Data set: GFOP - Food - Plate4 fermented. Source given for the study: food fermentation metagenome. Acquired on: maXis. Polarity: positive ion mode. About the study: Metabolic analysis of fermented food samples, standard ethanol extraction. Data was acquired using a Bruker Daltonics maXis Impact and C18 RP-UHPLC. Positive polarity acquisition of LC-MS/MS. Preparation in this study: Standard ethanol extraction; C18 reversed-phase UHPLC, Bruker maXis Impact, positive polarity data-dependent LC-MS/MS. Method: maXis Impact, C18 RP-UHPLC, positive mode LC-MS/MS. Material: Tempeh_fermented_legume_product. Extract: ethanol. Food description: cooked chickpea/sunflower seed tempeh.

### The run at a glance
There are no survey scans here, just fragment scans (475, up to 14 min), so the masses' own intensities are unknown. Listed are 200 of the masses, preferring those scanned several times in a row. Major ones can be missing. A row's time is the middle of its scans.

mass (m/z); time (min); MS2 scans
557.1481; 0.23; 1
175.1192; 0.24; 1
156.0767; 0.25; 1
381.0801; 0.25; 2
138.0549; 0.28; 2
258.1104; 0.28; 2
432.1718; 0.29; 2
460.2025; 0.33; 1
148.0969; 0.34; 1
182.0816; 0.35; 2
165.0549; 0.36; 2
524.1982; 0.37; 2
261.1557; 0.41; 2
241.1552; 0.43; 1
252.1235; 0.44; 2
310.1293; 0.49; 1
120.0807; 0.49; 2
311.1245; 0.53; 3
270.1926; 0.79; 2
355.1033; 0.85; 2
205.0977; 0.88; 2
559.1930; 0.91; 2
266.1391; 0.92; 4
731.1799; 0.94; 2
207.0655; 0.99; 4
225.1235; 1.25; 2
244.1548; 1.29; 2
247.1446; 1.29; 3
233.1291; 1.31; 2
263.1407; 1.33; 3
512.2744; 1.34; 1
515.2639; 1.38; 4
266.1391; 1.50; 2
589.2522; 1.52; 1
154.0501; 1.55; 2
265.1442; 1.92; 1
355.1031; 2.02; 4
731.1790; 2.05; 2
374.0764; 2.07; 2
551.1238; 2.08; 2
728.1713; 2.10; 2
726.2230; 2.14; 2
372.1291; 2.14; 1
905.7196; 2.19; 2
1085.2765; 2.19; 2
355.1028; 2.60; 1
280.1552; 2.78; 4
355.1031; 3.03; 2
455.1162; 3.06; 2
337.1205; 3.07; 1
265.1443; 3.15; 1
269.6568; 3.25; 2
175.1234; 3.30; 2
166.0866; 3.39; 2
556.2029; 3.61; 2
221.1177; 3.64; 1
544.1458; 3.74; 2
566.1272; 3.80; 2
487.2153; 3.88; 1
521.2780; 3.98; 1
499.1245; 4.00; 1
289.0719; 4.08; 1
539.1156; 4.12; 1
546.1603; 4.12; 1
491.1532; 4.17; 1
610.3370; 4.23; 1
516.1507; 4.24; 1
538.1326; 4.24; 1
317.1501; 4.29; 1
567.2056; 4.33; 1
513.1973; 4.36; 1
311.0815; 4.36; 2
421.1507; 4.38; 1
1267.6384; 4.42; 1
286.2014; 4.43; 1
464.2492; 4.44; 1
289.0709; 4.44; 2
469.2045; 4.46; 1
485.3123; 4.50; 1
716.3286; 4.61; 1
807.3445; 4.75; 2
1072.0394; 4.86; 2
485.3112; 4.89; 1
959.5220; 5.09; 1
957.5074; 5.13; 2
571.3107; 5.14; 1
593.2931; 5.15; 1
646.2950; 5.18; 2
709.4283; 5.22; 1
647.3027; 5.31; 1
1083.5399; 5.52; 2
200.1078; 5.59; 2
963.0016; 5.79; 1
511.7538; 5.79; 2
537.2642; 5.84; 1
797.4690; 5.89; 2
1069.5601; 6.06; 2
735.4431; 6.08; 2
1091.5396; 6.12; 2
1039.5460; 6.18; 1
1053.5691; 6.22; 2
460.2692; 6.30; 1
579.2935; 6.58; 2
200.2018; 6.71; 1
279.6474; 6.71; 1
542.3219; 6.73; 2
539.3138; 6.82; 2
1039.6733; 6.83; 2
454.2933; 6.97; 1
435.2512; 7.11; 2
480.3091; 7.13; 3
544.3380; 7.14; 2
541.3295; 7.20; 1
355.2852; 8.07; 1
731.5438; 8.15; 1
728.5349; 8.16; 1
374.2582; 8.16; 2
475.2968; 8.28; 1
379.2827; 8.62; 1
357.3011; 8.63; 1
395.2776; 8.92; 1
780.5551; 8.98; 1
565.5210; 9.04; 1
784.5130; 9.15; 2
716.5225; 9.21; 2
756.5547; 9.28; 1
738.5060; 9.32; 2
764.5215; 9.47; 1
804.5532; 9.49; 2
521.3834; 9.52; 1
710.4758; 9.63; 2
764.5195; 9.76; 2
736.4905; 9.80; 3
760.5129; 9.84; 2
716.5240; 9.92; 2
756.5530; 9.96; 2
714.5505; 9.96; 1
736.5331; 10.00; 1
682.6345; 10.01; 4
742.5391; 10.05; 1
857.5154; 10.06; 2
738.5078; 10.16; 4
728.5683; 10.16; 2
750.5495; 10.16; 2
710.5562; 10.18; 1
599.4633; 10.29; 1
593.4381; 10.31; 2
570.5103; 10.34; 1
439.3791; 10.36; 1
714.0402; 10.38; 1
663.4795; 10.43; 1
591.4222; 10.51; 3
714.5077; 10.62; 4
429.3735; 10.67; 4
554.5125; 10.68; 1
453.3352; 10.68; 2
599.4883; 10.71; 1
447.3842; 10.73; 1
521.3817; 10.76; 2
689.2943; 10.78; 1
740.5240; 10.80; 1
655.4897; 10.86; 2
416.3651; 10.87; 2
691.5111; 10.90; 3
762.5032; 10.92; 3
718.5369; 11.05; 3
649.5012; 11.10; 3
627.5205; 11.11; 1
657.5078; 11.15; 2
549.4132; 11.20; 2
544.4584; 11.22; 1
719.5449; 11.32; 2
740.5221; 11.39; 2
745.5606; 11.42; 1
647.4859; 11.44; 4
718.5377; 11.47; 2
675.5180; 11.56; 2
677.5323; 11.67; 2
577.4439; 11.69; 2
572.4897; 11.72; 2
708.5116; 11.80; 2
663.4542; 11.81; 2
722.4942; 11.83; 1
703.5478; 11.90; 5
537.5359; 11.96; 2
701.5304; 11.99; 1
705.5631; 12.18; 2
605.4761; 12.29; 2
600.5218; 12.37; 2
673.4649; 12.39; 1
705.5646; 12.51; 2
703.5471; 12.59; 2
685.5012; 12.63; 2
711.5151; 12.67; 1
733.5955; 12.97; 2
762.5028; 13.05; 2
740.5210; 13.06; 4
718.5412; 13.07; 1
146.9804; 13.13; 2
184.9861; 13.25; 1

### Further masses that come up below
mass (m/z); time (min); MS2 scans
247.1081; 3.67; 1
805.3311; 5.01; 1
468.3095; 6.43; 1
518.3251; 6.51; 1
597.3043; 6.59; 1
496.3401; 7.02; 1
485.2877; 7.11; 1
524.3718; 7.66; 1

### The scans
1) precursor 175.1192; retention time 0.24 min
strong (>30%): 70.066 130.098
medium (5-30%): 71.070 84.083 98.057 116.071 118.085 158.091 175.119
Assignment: Likely Arginine, NC(N)=NCCCC(N)C(=O)O (C6H14N4O2, [M+H]+). (p = 0.85). Likely class: Carboxylic acids and derivatives.
Fragment ions:
m/z 70.066 C4H8N+
m/z 116.071 C5H10NO2+ from *CCCC(N)C(=O)O
m/z 130.098 C5H12N3O+ loss of CH3NO
m/z 175.119 C6H15N4O2+ precursor
Chance of each structure for C6H14N4O2 [M+H]+:
Arginine, NC(N)=NCCCC(N)C(=O)O 85%
not listed 15%

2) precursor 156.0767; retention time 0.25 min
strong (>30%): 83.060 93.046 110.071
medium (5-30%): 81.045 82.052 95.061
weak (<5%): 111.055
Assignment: Neutral formula C6H9N3O2 ([M+H]+); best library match histidine, SMILES NC(Cc1cnc[nH]1)C(=O)O. Compound class: Organic acids and derivatives / Carboxylic acids and derivatives.
Fragment ions:
m/z 81.045 C4H5N2+ from *Cc1cnc[nH]1
m/z 83.060 C4H7N2+ from *Cc1cnc[nH]1
m/z 93.046 C5H5N2+ loss of CH5NO2
m/z 95.061 C5H7N2+ loss of CH3NO2
m/z 110.071 C5H8N3+ histidine immonium
m/z 111.055 C5H7N2O+ loss of CH3NO

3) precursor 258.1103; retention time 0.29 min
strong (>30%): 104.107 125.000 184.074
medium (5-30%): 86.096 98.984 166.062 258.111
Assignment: [M+H]+ of Glycero-3-phosphocholine (C8H20NO6P); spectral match. C[N+](C)(C)CCOP(=O)([O-])OCC(O)CO. Compound class: Lipids and lipid-like molecules > Glycerophospholipids.
Fragment ions:
m/z 86.096 C5H12N+
m/z 98.984 H4O4P+
m/z 104.107 C5H14NO+ choline
m/z 125.000 C2H6O4P+
m/z 166.062 C5H13NO3P+ from *P(=O)([O-])OCC[N+](C)(C)C
m/z 184.074 C5H15NO4P+ phosphocholine head group
m/z 258.111 C8H21NO6P+ precursor

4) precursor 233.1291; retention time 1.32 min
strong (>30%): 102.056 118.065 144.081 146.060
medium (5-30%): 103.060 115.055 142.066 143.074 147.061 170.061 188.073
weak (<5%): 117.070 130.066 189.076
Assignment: [M+H]+ of C13H16N2O2; best candidate, uncertain: 2-(dimethylamino)-3-(1H-indol-3-yl)propanoic acid, CN(C)C(Cc1c[nH]c2ccccc12)C(=O)O. (p = 0.64). Likely class: Indoles and derivatives.
Fragment ions:
m/z 102.056 C4H8NO2+
m/z 115.055 C9H7+
m/z 117.070 C9H9+
m/z 118.065 C8H8N+
m/z 142.066 C10H8N+ loss of C3H9NO2
m/z 143.074 C10H9N+•
m/z 144.081 C10H10N+ loss of C3H7NO2
m/z 146.060 C9H8NO+ loss of C4H9NO
m/z 170.061 C11H8NO+
Chance of each structure for C13H16N2O2 [M+H]+:
2-(dimethylamino)-3-(1H-indol-3-yl)propanoic acid, CN(C)C(Cc1c[nH]c2ccccc12)C(=O)O 64%
not listed 36%

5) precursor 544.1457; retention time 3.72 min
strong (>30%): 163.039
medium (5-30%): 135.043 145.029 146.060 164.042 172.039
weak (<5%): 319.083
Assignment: Tentatively O=C(C=Cc1ccc(O)c(O)c1)OC1CC(O)(C(=O)O)CC(O)C1OC(=O)CC1(O)C(=O)Nc2ccccc21 or a related isomer (C26H25NO12, [M+H]+). (p = 0.50). Likely class: Organooxygen compounds.
Fragment ions:
m/z 135.043 C8H7O2+
m/z 145.029 C9H5O2+
m/z 146.060 C9H8NO+
m/z 163.039 C9H7O3+
m/z 172.039 C10H6NO2+
Chance of each structure for C26H25NO12 [M+H]+:
O=C(C=Cc1ccc(O)c(O)c1)OC1CC(O)(C(=O)O)CC(O)C1OC(=O)CC1(O)C(=O)Nc2ccccc21 21%
O=C(C=Cc1ccc(O)c(O)c1)OC1CC(O)(C(=O)O)CC(OC(=O)CC2(O)C(=O)Nc3ccccc32)C1O 18%
O=C(C=Cc1ccc(O)c(O)c1)OC1C(O)CC(O)(C(=O)O)CC1OC(=O)CC1(O)C(=O)Nc2ccccc21 (in silico) 4%
not listed 57%

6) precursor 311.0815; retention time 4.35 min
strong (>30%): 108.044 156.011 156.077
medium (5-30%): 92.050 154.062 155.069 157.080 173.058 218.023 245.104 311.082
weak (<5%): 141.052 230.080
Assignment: Likely Sulfadimethoxine, COc1cc(NS(=O)(=O)c2ccc(N)cc2)nc(OC)n1 (C12H14N4O4S, [M+H]+). (p = 0.79). Likely class: Benzene and substituted derivatives.
Fragment ions:
m/z 92.050 C6H6N+ from *c1ccc(N)cc1
m/z 108.044 C6H6NO+
m/z 154.062 C6H8N3O2+ from *Nc1cc(OC)nc(OC)n1
m/z 156.011 C6H6NO2S+ from *S(=O)(=O)c1ccc(N)cc1
m/z 156.077 C6H10N3O2+ from *Nc1cc(OC)nc(OC)n1
m/z 218.023 C6H8N3O4S+ from *S(=O)(=O)Nc1cc(OC)nc(OC)n1
m/z 245.104 C12H13N4O2+ loss of H2O2S
m/z 311.082 C12H15N4O4S+ precursor
Chance of each structure for C12H14N4O4S [M+H]+:
Sulfadimethoxine, COc1cc(NS(=O)(=O)c2ccc(N)cc2)nc(OC)n1 79%
sulphamoprine, COc1cc(OC)nc(NS(=O)(=O)c2ccc(N)cc2)n1 9%
Sulfadoxine, COc1ncnc(NS(=O)(=O)c2ccc(N)cc2)c1OC 5%
not listed 7%

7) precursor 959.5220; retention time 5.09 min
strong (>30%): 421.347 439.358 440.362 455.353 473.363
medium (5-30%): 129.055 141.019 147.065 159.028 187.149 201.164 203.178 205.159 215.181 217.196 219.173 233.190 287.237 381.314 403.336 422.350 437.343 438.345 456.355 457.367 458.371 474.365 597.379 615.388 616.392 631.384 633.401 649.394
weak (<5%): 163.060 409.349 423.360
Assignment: Tentatively CC1OC(OC2C(O)C3(C)CCC4(C)C(=CCC5C6(C)CCC(OC7OC(C(=O)O)C(O)C(O)C7OC7OC(CO)C(O)C(O)C7O)C(C)(CO)C6CCC54C)C3CC2(C)C)C(O)C(O)C1O or a related isomer (C48H78O19, [M+H]+). (p = 0.51).
Fragment ions:
m/z 129.055 C6H9O3+
m/z 141.019 C6H5O4+
m/z 147.065 C6H11O4+
m/z 159.028 C6H7O5+
m/z 163.060 C6H11O5+
m/z 187.149 C14H19+
m/z 201.164 C15H21+
m/z 205.159 C14H21O+
m/z 217.196 C16H25+
m/z 233.190 C16H25O+
m/z 287.237 C20H31O+
m/z 381.314 C27H41O+
m/z 403.336 C30H43+
m/z 421.347 C30H45O+
m/z 423.360 C30H47O+
m/z 437.343 C30H45O2+
m/z 439.358 C30H47O2+
m/z 455.353 C30H47O3+
m/z 457.367 C30H49O3+
m/z 473.363 C30H49O4+
m/z 597.379 C36H53O7+
m/z 615.388 C36H55O8+
m/z 631.384 C36H55O9+
m/z 633.401 C36H57O9+
m/z 649.394 C36H57O10+

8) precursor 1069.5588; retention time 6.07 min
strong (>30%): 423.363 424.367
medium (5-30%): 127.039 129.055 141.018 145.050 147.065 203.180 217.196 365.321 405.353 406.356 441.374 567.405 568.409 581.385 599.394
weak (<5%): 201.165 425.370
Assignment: Likely Soyasaponin bg, CC1=C(O)C(=O)CC(OC2CC(C)(C)CC3C4=CCC5C6(C)CCC(OC7OC(C(=O)O)C(O)C(O)C7OC7OC(CO)C(O)C(O)C7OC7OC(C)C(O)C(O)C7O)C(C)(CO)C6CCC5(C)C4(C)CCC23C)O1 or a close isomer (C54H84O21, [M+H]+). (p = 0.72).
Fragment ions:
m/z 127.039 C6H7O3+
m/z 129.055 C6H9O3+
m/z 141.018 C6H5O4+
m/z 145.050 C6H9O4+
m/z 147.065 C6H11O4+
m/z 201.165 C15H21+
m/z 203.180 C15H23+
m/z 217.196 C16H25+
m/z 365.321 C27H41+
m/z 405.353 C30H45+
m/z 423.363 C30H47O+
m/z 441.374 C30H49O2+
m/z 599.394 C36H55O7+

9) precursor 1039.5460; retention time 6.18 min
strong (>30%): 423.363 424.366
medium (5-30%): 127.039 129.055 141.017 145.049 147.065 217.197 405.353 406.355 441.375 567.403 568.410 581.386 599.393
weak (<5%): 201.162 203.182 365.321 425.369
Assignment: Likely 3-Rha(1-2)Ara(1-2)GluA-22-DDMP Soyasaponenol B (NMR), CC1=C(O)C(=O)CC(OC2CC(C)(C)CC3C4=CCC5C6(C)CCC(OC7OC(C(=O)O)C(O)C(O)C7OC7OCC(O)C(O)C7OC7OC(C)C(O)C(O)C7O)C(C)(CO)C6CCC5(C)C4(C)CCC23C)O1 or a close isomer (C53H82O20, [M+H]+). (p = 0.80). Likely class: Organooxygen compounds.
Fragment ions:
m/z 127.039 C6H7O3+
m/z 129.055 C6H9O3+
m/z 145.049 C6H9O4+
m/z 147.065 C6H11O4+
m/z 365.321 C27H41+
m/z 405.353 C30H45+
m/z 423.363 C30H47O+
m/z 441.375 C30H49O2+
m/z 581.386 C36H53O6+
m/z 599.393 C36H55O7+

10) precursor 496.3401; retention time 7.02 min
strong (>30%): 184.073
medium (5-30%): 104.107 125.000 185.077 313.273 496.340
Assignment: Fragments are those of a lysophosphatidylcholine. Mass fits LPC 16:0, C24H50NO7P, as [M+H]+.
Fragment ions:
m/z 104.107 C5H14NO+
m/z 125.000 C2H6O4P+
m/z 184.073 C5H15NO4P+
m/z 313.273 C19H37O3+
m/z 496.340 C24H51NO7P+ precursor

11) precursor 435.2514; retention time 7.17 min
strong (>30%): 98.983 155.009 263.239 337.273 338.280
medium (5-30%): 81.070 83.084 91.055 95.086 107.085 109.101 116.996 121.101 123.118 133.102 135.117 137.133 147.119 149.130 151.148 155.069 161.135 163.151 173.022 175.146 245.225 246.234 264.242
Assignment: Tentatively the lipid LPA 18:2 (C21H39O7P, [M+H]+). (p = 0.58).
Fragment ions:
m/z 81.070 C6H9+
m/z 95.086 C7H11+
m/z 98.983 H4O4P+
m/z 109.101 C8H13+
m/z 121.101 C9H13+
m/z 123.118 C9H15+
m/z 133.102 C10H13+
m/z 135.117 C10H15+
m/z 137.133 C10H17+
m/z 151.148 C11H19+
m/z 173.022 C3H10O6P+
m/z 337.273 C21H37O3+ loss of H3PO4

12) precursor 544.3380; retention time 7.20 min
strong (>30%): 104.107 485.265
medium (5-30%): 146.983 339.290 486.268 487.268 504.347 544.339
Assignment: C26H52NO7P, [M+Na]+: LPC 18:1 or an isomer (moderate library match). (lysophosphatidylcholine).
Fragment ions:
m/z 104.107 C5H14NO+
m/z 146.983 C2H5NaO4P+
m/z 339.290 C21H39O3+
m/z 485.265 C23H43NaO7P+ loss of C3H9N

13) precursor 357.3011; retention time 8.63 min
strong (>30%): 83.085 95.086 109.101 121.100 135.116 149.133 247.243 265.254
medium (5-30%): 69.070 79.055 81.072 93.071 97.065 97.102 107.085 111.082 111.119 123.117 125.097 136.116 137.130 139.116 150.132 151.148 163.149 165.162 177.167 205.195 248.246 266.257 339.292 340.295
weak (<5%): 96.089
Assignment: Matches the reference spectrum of MG 18:1: C21H40O4, ion [M+H]+. (monoacylglycerol).
Fragment ions:
m/z 83.085 C6H11+
m/z 93.071 C7H9+
m/z 95.086 C7H11+
m/z 97.065 C6H9O+
m/z 97.102 C7H13+
m/z 107.085 C8H11+
m/z 109.101 C8H13+
m/z 121.100 C9H13+
m/z 123.117 C9H15+
m/z 135.116 C10H15+
m/z 149.133 C11H17+
m/z 151.148 C11H19+
m/z 163.149 C12H19+
m/z 247.243 C18H31+
m/z 265.254 C18H33O+ loss of C3H8O3

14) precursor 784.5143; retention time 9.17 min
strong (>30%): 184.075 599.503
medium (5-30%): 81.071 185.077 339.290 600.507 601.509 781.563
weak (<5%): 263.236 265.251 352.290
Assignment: Lipid: PS 36:4 (C42H74NO10P, [M+H]+).
Fragment ions:
m/z 81.071 C6H9+
m/z 339.290 C21H39O3+
m/z 599.503 C39H67O4+

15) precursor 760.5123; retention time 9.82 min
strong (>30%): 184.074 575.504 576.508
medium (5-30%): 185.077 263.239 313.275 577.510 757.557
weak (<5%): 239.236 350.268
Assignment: Lipid: PS 34:2 (C40H74NO10P, [M+H]+).
Fragment ions:
m/z 239.236 C16H31O+
m/z 313.275 C19H37O3+
m/z 350.268 C21H36NO3+
m/z 575.504 C37H67O4+

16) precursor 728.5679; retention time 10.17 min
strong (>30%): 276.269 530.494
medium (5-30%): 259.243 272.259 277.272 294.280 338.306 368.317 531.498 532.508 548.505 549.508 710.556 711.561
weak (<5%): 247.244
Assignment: [M+H]+ of HexCer 35:2;O3, C41H77NO9. (p = 0.96).
Fragment ions:
m/z 259.243 C19H31+
m/z 272.259 C16H34NO2+
m/z 276.269 C19H34N+
m/z 294.280 C19H36NO+
m/z 338.306 C21H40NO2+
m/z 368.317 C22H42NO3+
m/z 530.494 C35H64NO2+
m/z 532.508 C35H66NO2+
m/z 548.505 C35H66NO3+
m/z 710.556 C41H76NO8+ loss of H2O

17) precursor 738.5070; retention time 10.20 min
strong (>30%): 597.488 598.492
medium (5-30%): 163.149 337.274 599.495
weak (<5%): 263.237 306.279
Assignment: [M+H]+ of PE 36:5, C41H72NO8P (rule-based lipid annotation).
Fragment ions:
m/z 163.149 C12H19+
m/z 263.237 C18H31O+
m/z 306.279 C20H36NO+
m/z 337.274 C21H37O3+
m/z 597.488 C39H65O4+

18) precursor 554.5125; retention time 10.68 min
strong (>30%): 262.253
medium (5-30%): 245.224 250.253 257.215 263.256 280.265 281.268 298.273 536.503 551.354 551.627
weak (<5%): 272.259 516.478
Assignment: Tentatively the lipid Cer 34:1;O3 (C34H67NO4, [M+H]+). (p = 0.60).
Fragment ions:
m/z 250.253 C17H32N+
m/z 262.253 C18H32N+
m/z 272.259 C16H34NO2+
m/z 298.273 C18H36NO2+
m/z 536.503 C34H66NO3+ loss of H2O

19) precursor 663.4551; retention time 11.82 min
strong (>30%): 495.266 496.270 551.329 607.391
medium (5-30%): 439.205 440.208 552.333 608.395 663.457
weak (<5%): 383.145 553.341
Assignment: Neutral formula C42H63O4P ([M+H]+); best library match Tris(2,4-di-tert-butylphenyl)phosphate, SMILES CC(C)(C)c1ccc(OP(=O)(Oc2ccc(C(C)(C)C)cc2C(C)(C)C)Oc2ccc(C(C)(C)C)cc2C(C)(C)C)c(C(C)(C)C)c1. Belongs to Organic phosphoric acids and derivatives.
Fragment ions:
m/z 439.205 C26H32O4P+
m/z 495.266 C30H40O4P+
m/z 551.329 C34H48O4P+
m/z 607.391 C38H56O4P+ loss of C4H8
m/z 663.457 C42H64O4P+ precursor

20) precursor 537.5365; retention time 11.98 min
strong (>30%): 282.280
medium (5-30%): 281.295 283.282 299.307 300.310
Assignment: Tentatively N-[2-(hexadecanoylamino)ethyl]hexadecanamide, CCCCCCCCCCCCCCCC(=O)NCCNC(=O)CCCCCCCCCCCCCCC or a related isomer (C34H68N2O2, [M+H]+). (p = 0.68). Likely class: Fatty Acyls.
Fragment ions:
m/z 281.295 C18H37N2+
m/z 282.280 C18H36NO+
m/z 299.307 C18H39N2O+

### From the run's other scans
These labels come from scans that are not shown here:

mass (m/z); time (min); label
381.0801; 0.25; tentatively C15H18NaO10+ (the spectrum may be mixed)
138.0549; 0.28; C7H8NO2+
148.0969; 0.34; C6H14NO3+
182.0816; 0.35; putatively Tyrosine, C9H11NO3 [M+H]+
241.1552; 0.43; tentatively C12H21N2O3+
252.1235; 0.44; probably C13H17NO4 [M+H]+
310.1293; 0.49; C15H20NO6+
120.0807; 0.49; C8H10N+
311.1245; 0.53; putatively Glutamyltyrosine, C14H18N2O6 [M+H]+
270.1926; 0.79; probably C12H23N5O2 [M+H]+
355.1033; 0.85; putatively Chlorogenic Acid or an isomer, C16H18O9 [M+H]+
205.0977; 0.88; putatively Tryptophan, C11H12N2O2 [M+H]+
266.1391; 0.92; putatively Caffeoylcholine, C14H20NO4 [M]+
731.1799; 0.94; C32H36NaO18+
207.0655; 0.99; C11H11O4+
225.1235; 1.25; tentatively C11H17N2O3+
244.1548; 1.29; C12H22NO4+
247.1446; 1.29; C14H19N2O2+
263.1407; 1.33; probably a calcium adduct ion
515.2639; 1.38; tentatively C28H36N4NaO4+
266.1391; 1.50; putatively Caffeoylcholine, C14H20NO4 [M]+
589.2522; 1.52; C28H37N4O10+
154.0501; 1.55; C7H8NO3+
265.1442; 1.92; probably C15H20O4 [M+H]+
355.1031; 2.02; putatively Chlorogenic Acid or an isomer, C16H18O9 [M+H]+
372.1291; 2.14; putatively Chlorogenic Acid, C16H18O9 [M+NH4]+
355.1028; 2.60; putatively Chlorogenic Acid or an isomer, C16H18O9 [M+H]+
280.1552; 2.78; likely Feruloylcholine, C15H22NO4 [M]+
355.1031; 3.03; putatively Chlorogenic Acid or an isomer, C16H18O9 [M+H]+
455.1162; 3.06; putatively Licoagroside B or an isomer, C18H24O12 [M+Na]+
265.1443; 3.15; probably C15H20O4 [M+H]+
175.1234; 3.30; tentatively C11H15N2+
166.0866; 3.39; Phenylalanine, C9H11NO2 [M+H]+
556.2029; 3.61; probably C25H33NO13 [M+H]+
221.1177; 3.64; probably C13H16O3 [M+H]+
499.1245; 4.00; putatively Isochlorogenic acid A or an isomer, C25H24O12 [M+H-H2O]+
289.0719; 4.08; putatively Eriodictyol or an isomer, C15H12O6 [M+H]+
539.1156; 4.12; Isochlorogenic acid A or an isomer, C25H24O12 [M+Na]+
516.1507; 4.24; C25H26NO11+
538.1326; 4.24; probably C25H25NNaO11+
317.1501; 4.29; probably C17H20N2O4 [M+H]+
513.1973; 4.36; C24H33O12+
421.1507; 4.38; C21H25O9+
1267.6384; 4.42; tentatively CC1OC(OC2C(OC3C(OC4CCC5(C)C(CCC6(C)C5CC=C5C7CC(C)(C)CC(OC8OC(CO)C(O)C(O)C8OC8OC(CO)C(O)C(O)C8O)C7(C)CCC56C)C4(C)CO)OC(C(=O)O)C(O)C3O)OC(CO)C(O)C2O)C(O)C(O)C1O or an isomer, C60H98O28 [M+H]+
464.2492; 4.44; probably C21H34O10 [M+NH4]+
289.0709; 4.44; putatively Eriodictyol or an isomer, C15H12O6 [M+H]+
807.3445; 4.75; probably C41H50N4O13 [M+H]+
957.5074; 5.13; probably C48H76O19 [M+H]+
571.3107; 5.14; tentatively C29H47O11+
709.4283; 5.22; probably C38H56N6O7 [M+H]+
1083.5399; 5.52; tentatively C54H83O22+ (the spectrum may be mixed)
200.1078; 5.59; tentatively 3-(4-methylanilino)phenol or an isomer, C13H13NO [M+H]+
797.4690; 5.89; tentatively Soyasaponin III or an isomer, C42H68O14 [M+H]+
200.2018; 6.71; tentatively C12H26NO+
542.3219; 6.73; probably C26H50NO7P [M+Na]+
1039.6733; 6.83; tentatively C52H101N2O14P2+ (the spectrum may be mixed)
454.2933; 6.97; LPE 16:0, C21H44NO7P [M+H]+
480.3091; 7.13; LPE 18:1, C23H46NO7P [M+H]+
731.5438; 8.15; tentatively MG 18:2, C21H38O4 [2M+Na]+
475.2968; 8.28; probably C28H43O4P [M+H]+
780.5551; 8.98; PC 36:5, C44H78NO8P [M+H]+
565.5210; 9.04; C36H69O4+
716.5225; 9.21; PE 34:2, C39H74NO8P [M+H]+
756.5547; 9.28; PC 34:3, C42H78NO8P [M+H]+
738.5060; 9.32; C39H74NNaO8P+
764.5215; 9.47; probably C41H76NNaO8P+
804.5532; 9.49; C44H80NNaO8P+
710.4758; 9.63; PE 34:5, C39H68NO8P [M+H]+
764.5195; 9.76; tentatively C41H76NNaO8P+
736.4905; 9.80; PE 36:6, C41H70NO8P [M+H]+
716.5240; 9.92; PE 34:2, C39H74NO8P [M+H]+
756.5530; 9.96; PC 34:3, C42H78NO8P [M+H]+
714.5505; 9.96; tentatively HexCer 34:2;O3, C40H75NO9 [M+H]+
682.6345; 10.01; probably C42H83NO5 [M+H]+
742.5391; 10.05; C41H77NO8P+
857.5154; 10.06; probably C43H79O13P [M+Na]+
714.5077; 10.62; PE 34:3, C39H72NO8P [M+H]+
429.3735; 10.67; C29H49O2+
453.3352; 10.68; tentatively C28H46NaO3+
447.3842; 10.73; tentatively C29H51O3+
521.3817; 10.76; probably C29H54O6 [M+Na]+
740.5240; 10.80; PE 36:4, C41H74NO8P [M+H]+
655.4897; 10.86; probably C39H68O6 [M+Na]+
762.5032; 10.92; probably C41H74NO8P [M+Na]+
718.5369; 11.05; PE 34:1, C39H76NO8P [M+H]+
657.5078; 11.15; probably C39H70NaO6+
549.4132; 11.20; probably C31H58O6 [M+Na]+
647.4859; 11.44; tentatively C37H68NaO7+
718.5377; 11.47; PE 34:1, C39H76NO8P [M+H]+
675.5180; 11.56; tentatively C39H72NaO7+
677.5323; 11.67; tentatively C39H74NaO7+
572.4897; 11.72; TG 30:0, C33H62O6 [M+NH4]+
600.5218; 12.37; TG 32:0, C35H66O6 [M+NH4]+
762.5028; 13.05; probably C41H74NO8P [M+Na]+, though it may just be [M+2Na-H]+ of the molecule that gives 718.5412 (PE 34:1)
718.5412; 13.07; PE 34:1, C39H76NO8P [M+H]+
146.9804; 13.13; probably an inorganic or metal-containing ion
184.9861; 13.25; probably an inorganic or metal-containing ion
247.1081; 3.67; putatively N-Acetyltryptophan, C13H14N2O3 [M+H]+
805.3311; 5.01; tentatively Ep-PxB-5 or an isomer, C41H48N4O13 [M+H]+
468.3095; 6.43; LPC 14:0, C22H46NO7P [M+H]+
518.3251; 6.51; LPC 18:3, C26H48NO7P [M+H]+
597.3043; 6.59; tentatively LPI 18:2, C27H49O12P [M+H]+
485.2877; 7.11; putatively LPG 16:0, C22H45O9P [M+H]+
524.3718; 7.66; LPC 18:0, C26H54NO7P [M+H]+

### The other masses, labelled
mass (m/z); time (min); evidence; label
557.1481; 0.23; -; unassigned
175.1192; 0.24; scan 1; likely Arginine, C6H14N4O2 [M+H]+
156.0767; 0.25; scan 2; putatively histidine, C6H9N3O2 [M+H]+
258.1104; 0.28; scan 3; putatively Glycero-3-phosphocholine, C8H20NO6P [M+H]+
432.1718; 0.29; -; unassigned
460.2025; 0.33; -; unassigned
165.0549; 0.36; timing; probably [M+H-NH3]+ of the molecule that gives 182.0816 (putatively Tyrosine)
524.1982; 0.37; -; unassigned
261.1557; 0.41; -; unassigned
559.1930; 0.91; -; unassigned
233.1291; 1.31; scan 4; tentatively 2-(dimethylamino)-3-(1H-indol-3-yl)propanoic acid, C13H16N2O2 [M+H]+
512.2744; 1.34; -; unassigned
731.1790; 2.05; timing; probably [2M+Na]+ of the molecule that gives 355.1031 (putatively Chlorogenic Acid or an isomer)
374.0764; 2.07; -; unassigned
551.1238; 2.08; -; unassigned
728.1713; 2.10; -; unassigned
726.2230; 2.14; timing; probably [2M+NH4]+ of the molecule that gives 372.1291 (putatively Chlorogenic Acid)
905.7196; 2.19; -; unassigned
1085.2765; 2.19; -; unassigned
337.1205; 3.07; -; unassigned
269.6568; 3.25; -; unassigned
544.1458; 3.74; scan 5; tentatively O=C(C=Cc1ccc(O)c(O)c1)OC1CC(O)(C(=O)O)CC(O)C1OC(=O)CC1(O)C(=O)Nc2ccccc21 or an isomer, C26H25NO12 [M+H]+
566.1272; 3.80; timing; probably [M+Na]+ of the molecule that gives 544.1458 (C26H25NO12)
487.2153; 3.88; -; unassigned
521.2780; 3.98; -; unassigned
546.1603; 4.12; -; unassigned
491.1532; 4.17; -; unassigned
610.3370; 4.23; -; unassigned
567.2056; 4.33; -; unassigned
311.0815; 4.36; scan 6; likely Sulfadimethoxine, C12H14N4O4S [M+H]+, often an added standard
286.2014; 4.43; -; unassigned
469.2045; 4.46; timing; probably [M+Na]+ of the molecule that gives 464.2492 (C21H34O10)
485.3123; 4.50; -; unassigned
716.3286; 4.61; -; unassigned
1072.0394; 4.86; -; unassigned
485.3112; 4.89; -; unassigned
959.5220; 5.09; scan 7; tentatively CC1OC(OC2C(O)C3(C)CCC4(C)C(=CCC5C6(C)CCC(OC7OC(C(=O)O)C(O)C(O)C7OC7OC(CO)C(O)C(O)C7O)C(C)(CO)C6CCC54C)C3CC2(C)C)C(O)C(O)C1O or an isomer, C48H78O19 [M+H]+
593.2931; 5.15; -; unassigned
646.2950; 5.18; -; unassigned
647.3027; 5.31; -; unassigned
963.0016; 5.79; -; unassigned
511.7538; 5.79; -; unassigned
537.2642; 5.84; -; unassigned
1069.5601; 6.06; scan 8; likely Soyasaponin bg or an isomer, C54H84O21 [M+H]+
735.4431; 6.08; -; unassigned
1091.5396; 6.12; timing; probably [M+Na]+ of the molecule that gives 1069.5601 (likely Soyasaponin bg or an isomer)
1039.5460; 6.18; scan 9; likely 3-Rha(1-2)Ara(1-2)GluA-22-DDMP Soyasaponenol B (NMR) or an isomer, C53H82O20 [M+H]+
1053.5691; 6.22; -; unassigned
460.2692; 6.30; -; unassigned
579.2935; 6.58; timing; probably [M+H-H2O]+ of the molecule that gives 597.3043 (tentatively LPI 18:2)
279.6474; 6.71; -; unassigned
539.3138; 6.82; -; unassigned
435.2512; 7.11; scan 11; tentatively LPA 18:2, C21H39O7P [M+H]+
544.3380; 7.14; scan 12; tentatively LPC 18:1 or an isomer, C26H52NO7P [M+Na]+
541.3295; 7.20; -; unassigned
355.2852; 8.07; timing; probably [M+H]+ of the molecule that gives 731.5438 (tentatively MG 18:2)
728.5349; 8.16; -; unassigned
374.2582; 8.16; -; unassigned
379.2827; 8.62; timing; probably [M+Na]+ of the molecule that gives 357.3011 (putatively MG 18:1)
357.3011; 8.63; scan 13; putatively MG 18:1, C21H40O4 [M+H]+
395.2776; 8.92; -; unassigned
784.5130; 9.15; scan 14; PS 36:4, C42H74NO10P [M+H]+
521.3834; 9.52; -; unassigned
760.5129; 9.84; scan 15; PS 34:2, C40H74NO10P [M+H]+
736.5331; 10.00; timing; probably [M+Na]+ of the molecule that gives 714.5505 (tentatively HexCer 34:2;O3)
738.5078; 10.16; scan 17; PE 36:5, C41H72NO8P [M+H]+
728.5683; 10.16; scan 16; HexCer 35:2;O3, C41H77NO9 [M+H]+
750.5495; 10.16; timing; probably [M+Na]+ of the molecule that gives 728.5683 (HexCer 35:2;O3)
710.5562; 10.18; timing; probably [M+H-H2O]+ of the molecule that gives 728.5683 (HexCer 35:2;O3)
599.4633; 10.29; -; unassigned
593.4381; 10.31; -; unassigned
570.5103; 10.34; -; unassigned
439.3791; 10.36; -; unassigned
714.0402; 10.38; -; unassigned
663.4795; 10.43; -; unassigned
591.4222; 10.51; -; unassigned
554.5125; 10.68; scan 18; tentatively Cer 34:1;O3, C34H67NO4 [M+H]+
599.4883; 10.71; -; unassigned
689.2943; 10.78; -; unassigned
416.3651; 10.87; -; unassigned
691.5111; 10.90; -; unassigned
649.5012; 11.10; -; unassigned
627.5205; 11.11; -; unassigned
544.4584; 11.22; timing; probably [M+NH4]+ of the molecule that gives 549.4132 (C31H58O6)
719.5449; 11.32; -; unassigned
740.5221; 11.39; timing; probably [M+Na]+ of the molecule that gives 718.5377 (PE 34:1)
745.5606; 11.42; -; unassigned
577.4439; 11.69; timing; probably [M+Na]+ of the molecule that gives 572.4897 (TG 30:0)
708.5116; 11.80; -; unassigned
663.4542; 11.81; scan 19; putatively Tris(2,4-di-tert-butylphenyl)phosphate, C42H63O4P [M+H]+, usually a lab contaminant
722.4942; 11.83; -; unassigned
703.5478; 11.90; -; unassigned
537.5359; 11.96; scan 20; tentatively N-[2-(hexadecanoylamino)ethyl]hexadecanamide or an isomer, C34H68N2O2 [M+H]+, usually a lab contaminant
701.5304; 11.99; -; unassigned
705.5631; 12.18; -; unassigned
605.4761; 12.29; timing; probably [M+Na]+ of the molecule that gives 600.5218 (TG 32:0)
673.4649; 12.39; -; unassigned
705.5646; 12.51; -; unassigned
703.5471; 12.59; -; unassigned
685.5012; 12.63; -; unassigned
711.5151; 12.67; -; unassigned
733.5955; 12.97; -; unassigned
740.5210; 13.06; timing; probably [M+Na]+ of the molecule that gives 718.5412 (PE 34:1)
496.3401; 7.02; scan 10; LPC 16:0, C24H50NO7P [M+H]+

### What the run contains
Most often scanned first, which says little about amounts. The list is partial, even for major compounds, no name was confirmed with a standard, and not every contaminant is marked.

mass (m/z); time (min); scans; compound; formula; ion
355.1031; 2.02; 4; putatively Chlorogenic Acid or an isomer; C16H18O9; [M+H]+
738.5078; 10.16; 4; PE 36:5; C41H72NO8P; [M+H]+
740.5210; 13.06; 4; PE 34:1; C39H76NO8P; probably [M+Na]+
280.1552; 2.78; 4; likely Feruloylcholine; C15H22NO4; [M]+
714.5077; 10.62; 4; PE 34:3; C39H72NO8P; [M+H]+
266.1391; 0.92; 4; putatively Caffeoylcholine; C14H20NO4; [M]+
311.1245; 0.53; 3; putatively Glutamyltyrosine; C14H18N2O6; [M+H]+
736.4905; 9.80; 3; PE 36:6; C41H70NO8P; [M+H]+
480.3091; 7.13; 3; LPE 18:1; C23H46NO7P; [M+H]+
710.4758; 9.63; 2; PE 34:5; C39H68NO8P; [M+H]+
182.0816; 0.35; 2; putatively Tyrosine; C9H11NO3; [M+H]+
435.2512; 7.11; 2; tentatively LPA 18:2; C21H39O7P; [M+H]+
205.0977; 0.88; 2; putatively Tryptophan; C11H12N2O2; [M+H]+
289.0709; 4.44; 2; putatively Eriodictyol or an isomer; C15H12O6; [M+H]+
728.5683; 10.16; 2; HexCer 35:2;O3; C41H77NO9; [M+H]+
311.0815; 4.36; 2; likely Sulfadimethoxine, often an added standard; C12H14N4O4S; [M+H]+
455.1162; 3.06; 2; putatively Licoagroside B or an isomer; C18H24O12; [M+Na]+
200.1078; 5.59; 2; tentatively 3-(4-methylanilino)phenol or an isomer; C13H13NO; [M+H]+
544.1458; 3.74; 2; tentatively O=C(C=Cc1ccc(O)c(O)c1)OC1CC(O)(C(=O)O)CC(O)C1OC(=O)CC1(O)C(=O)Nc2ccccc21 or an isomer; C26H25NO12; [M+H]+
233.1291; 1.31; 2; tentatively 2-(dimethylamino)-3-(1H-indol-3-yl)propanoic acid; C13H16N2O2; [M+H]+
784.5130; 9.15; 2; PS 36:4; C42H74NO10P; [M+H]+
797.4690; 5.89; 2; tentatively Soyasaponin III or an isomer; C42H68O14; [M+H]+
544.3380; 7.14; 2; tentatively LPC 18:1 or an isomer; C26H52NO7P; [M+Na]+
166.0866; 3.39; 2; Phenylalanine; C9H11NO2; [M+H]+
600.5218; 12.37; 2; TG 32:0; C35H66O6; [M+NH4]+
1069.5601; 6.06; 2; likely Soyasaponin bg or an isomer; C54H84O21; [M+H]+
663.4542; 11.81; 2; putatively Tris(2,4-di-tert-butylphenyl)phosphate, usually a lab contaminant; C42H63O4P; [M+H]+
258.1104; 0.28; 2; putatively Glycero-3-phosphocholine; C8H20NO6P; [M+H]+
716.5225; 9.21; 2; PE 34:2; C39H74NO8P; [M+H]+
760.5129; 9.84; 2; PS 34:2; C40H74NO10P; [M+H]+
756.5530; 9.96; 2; PC 34:3; C42H78NO8P; [M+H]+
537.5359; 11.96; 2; tentatively N-[2-(hexadecanoylamino)ethyl]hexadecanamide or an isomer, usually a lab contaminant; C34H68N2O2; [M+H]+
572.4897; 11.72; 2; TG 30:0; C33H62O6; [M+NH4]+
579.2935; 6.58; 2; tentatively LPI 18:2; C27H49O12P; probably [M+H-H2O]+
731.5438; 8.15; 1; tentatively MG 18:2; C21H38O4; [2M+Na]+
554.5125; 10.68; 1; tentatively Cer 34:1;O3; C34H67NO4; [M+H]+
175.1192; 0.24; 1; likely Arginine; C6H14N4O2; [M+H]+
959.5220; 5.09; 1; tentatively CC1OC(OC2C(O)C3(C)CCC4(C)C(=CCC5C6(C)CCC(OC7OC(C(=O)O)C(O)C(O)C7OC7OC(CO)C(O)C(O)C7O)C(C)(CO)C6CCC54C)C3CC2(C)C)C(O)C(O)C1O or an isomer; C48H78O19; [M+H]+
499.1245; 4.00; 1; putatively Isochlorogenic acid A or an isomer; C25H24O12; [M+H-H2O]+
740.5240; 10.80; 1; PE 36:4; C41H74NO8P; [M+H]+
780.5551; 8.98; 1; PC 36:5; C44H78NO8P; [M+H]+
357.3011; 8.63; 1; putatively MG 18:1; C21H40O4; [M+H]+
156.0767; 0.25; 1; putatively histidine; C6H9N3O2; [M+H]+
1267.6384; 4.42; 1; tentatively CC1OC(OC2C(OC3C(OC4CCC5(C)C(CCC6(C)C5CC=C5C7CC(C)(C)CC(OC8OC(CO)C(O)C(O)C8OC8OC(CO)C(O)C(O)C8O)C7(C)CCC56C)C4(C)CO)OC(C(=O)O)C(O)C3O)OC(CO)C(O)C2O)C(O)C(O)C1O or an isomer; C60H98O28; [M+H]+
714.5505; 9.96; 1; tentatively HexCer 34:2;O3; C40H75NO9; [M+H]+
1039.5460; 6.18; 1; likely 3-Rha(1-2)Ara(1-2)GluA-22-DDMP Soyasaponenol B (NMR) or an isomer; C53H82O20; [M+H]+
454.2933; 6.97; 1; LPE 16:0; C21H44NO7P; [M+H]+
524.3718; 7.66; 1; LPC 18:0; C26H54NO7P; [M+H]+
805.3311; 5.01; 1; tentatively Ep-PxB-5 or an isomer; C41H48N4O13; [M+H]+
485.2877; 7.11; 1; putatively LPG 16:0; C22H45O9P; [M+H]+
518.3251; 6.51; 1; LPC 18:3; C26H48NO7P; [M+H]+
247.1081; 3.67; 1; putatively N-Acetyltryptophan; C13H14N2O3; [M+H]+
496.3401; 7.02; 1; LPC 16:0; C24H50NO7P; [M+H]+
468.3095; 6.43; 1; LPC 14:0; C22H46NO7P; [M+H]+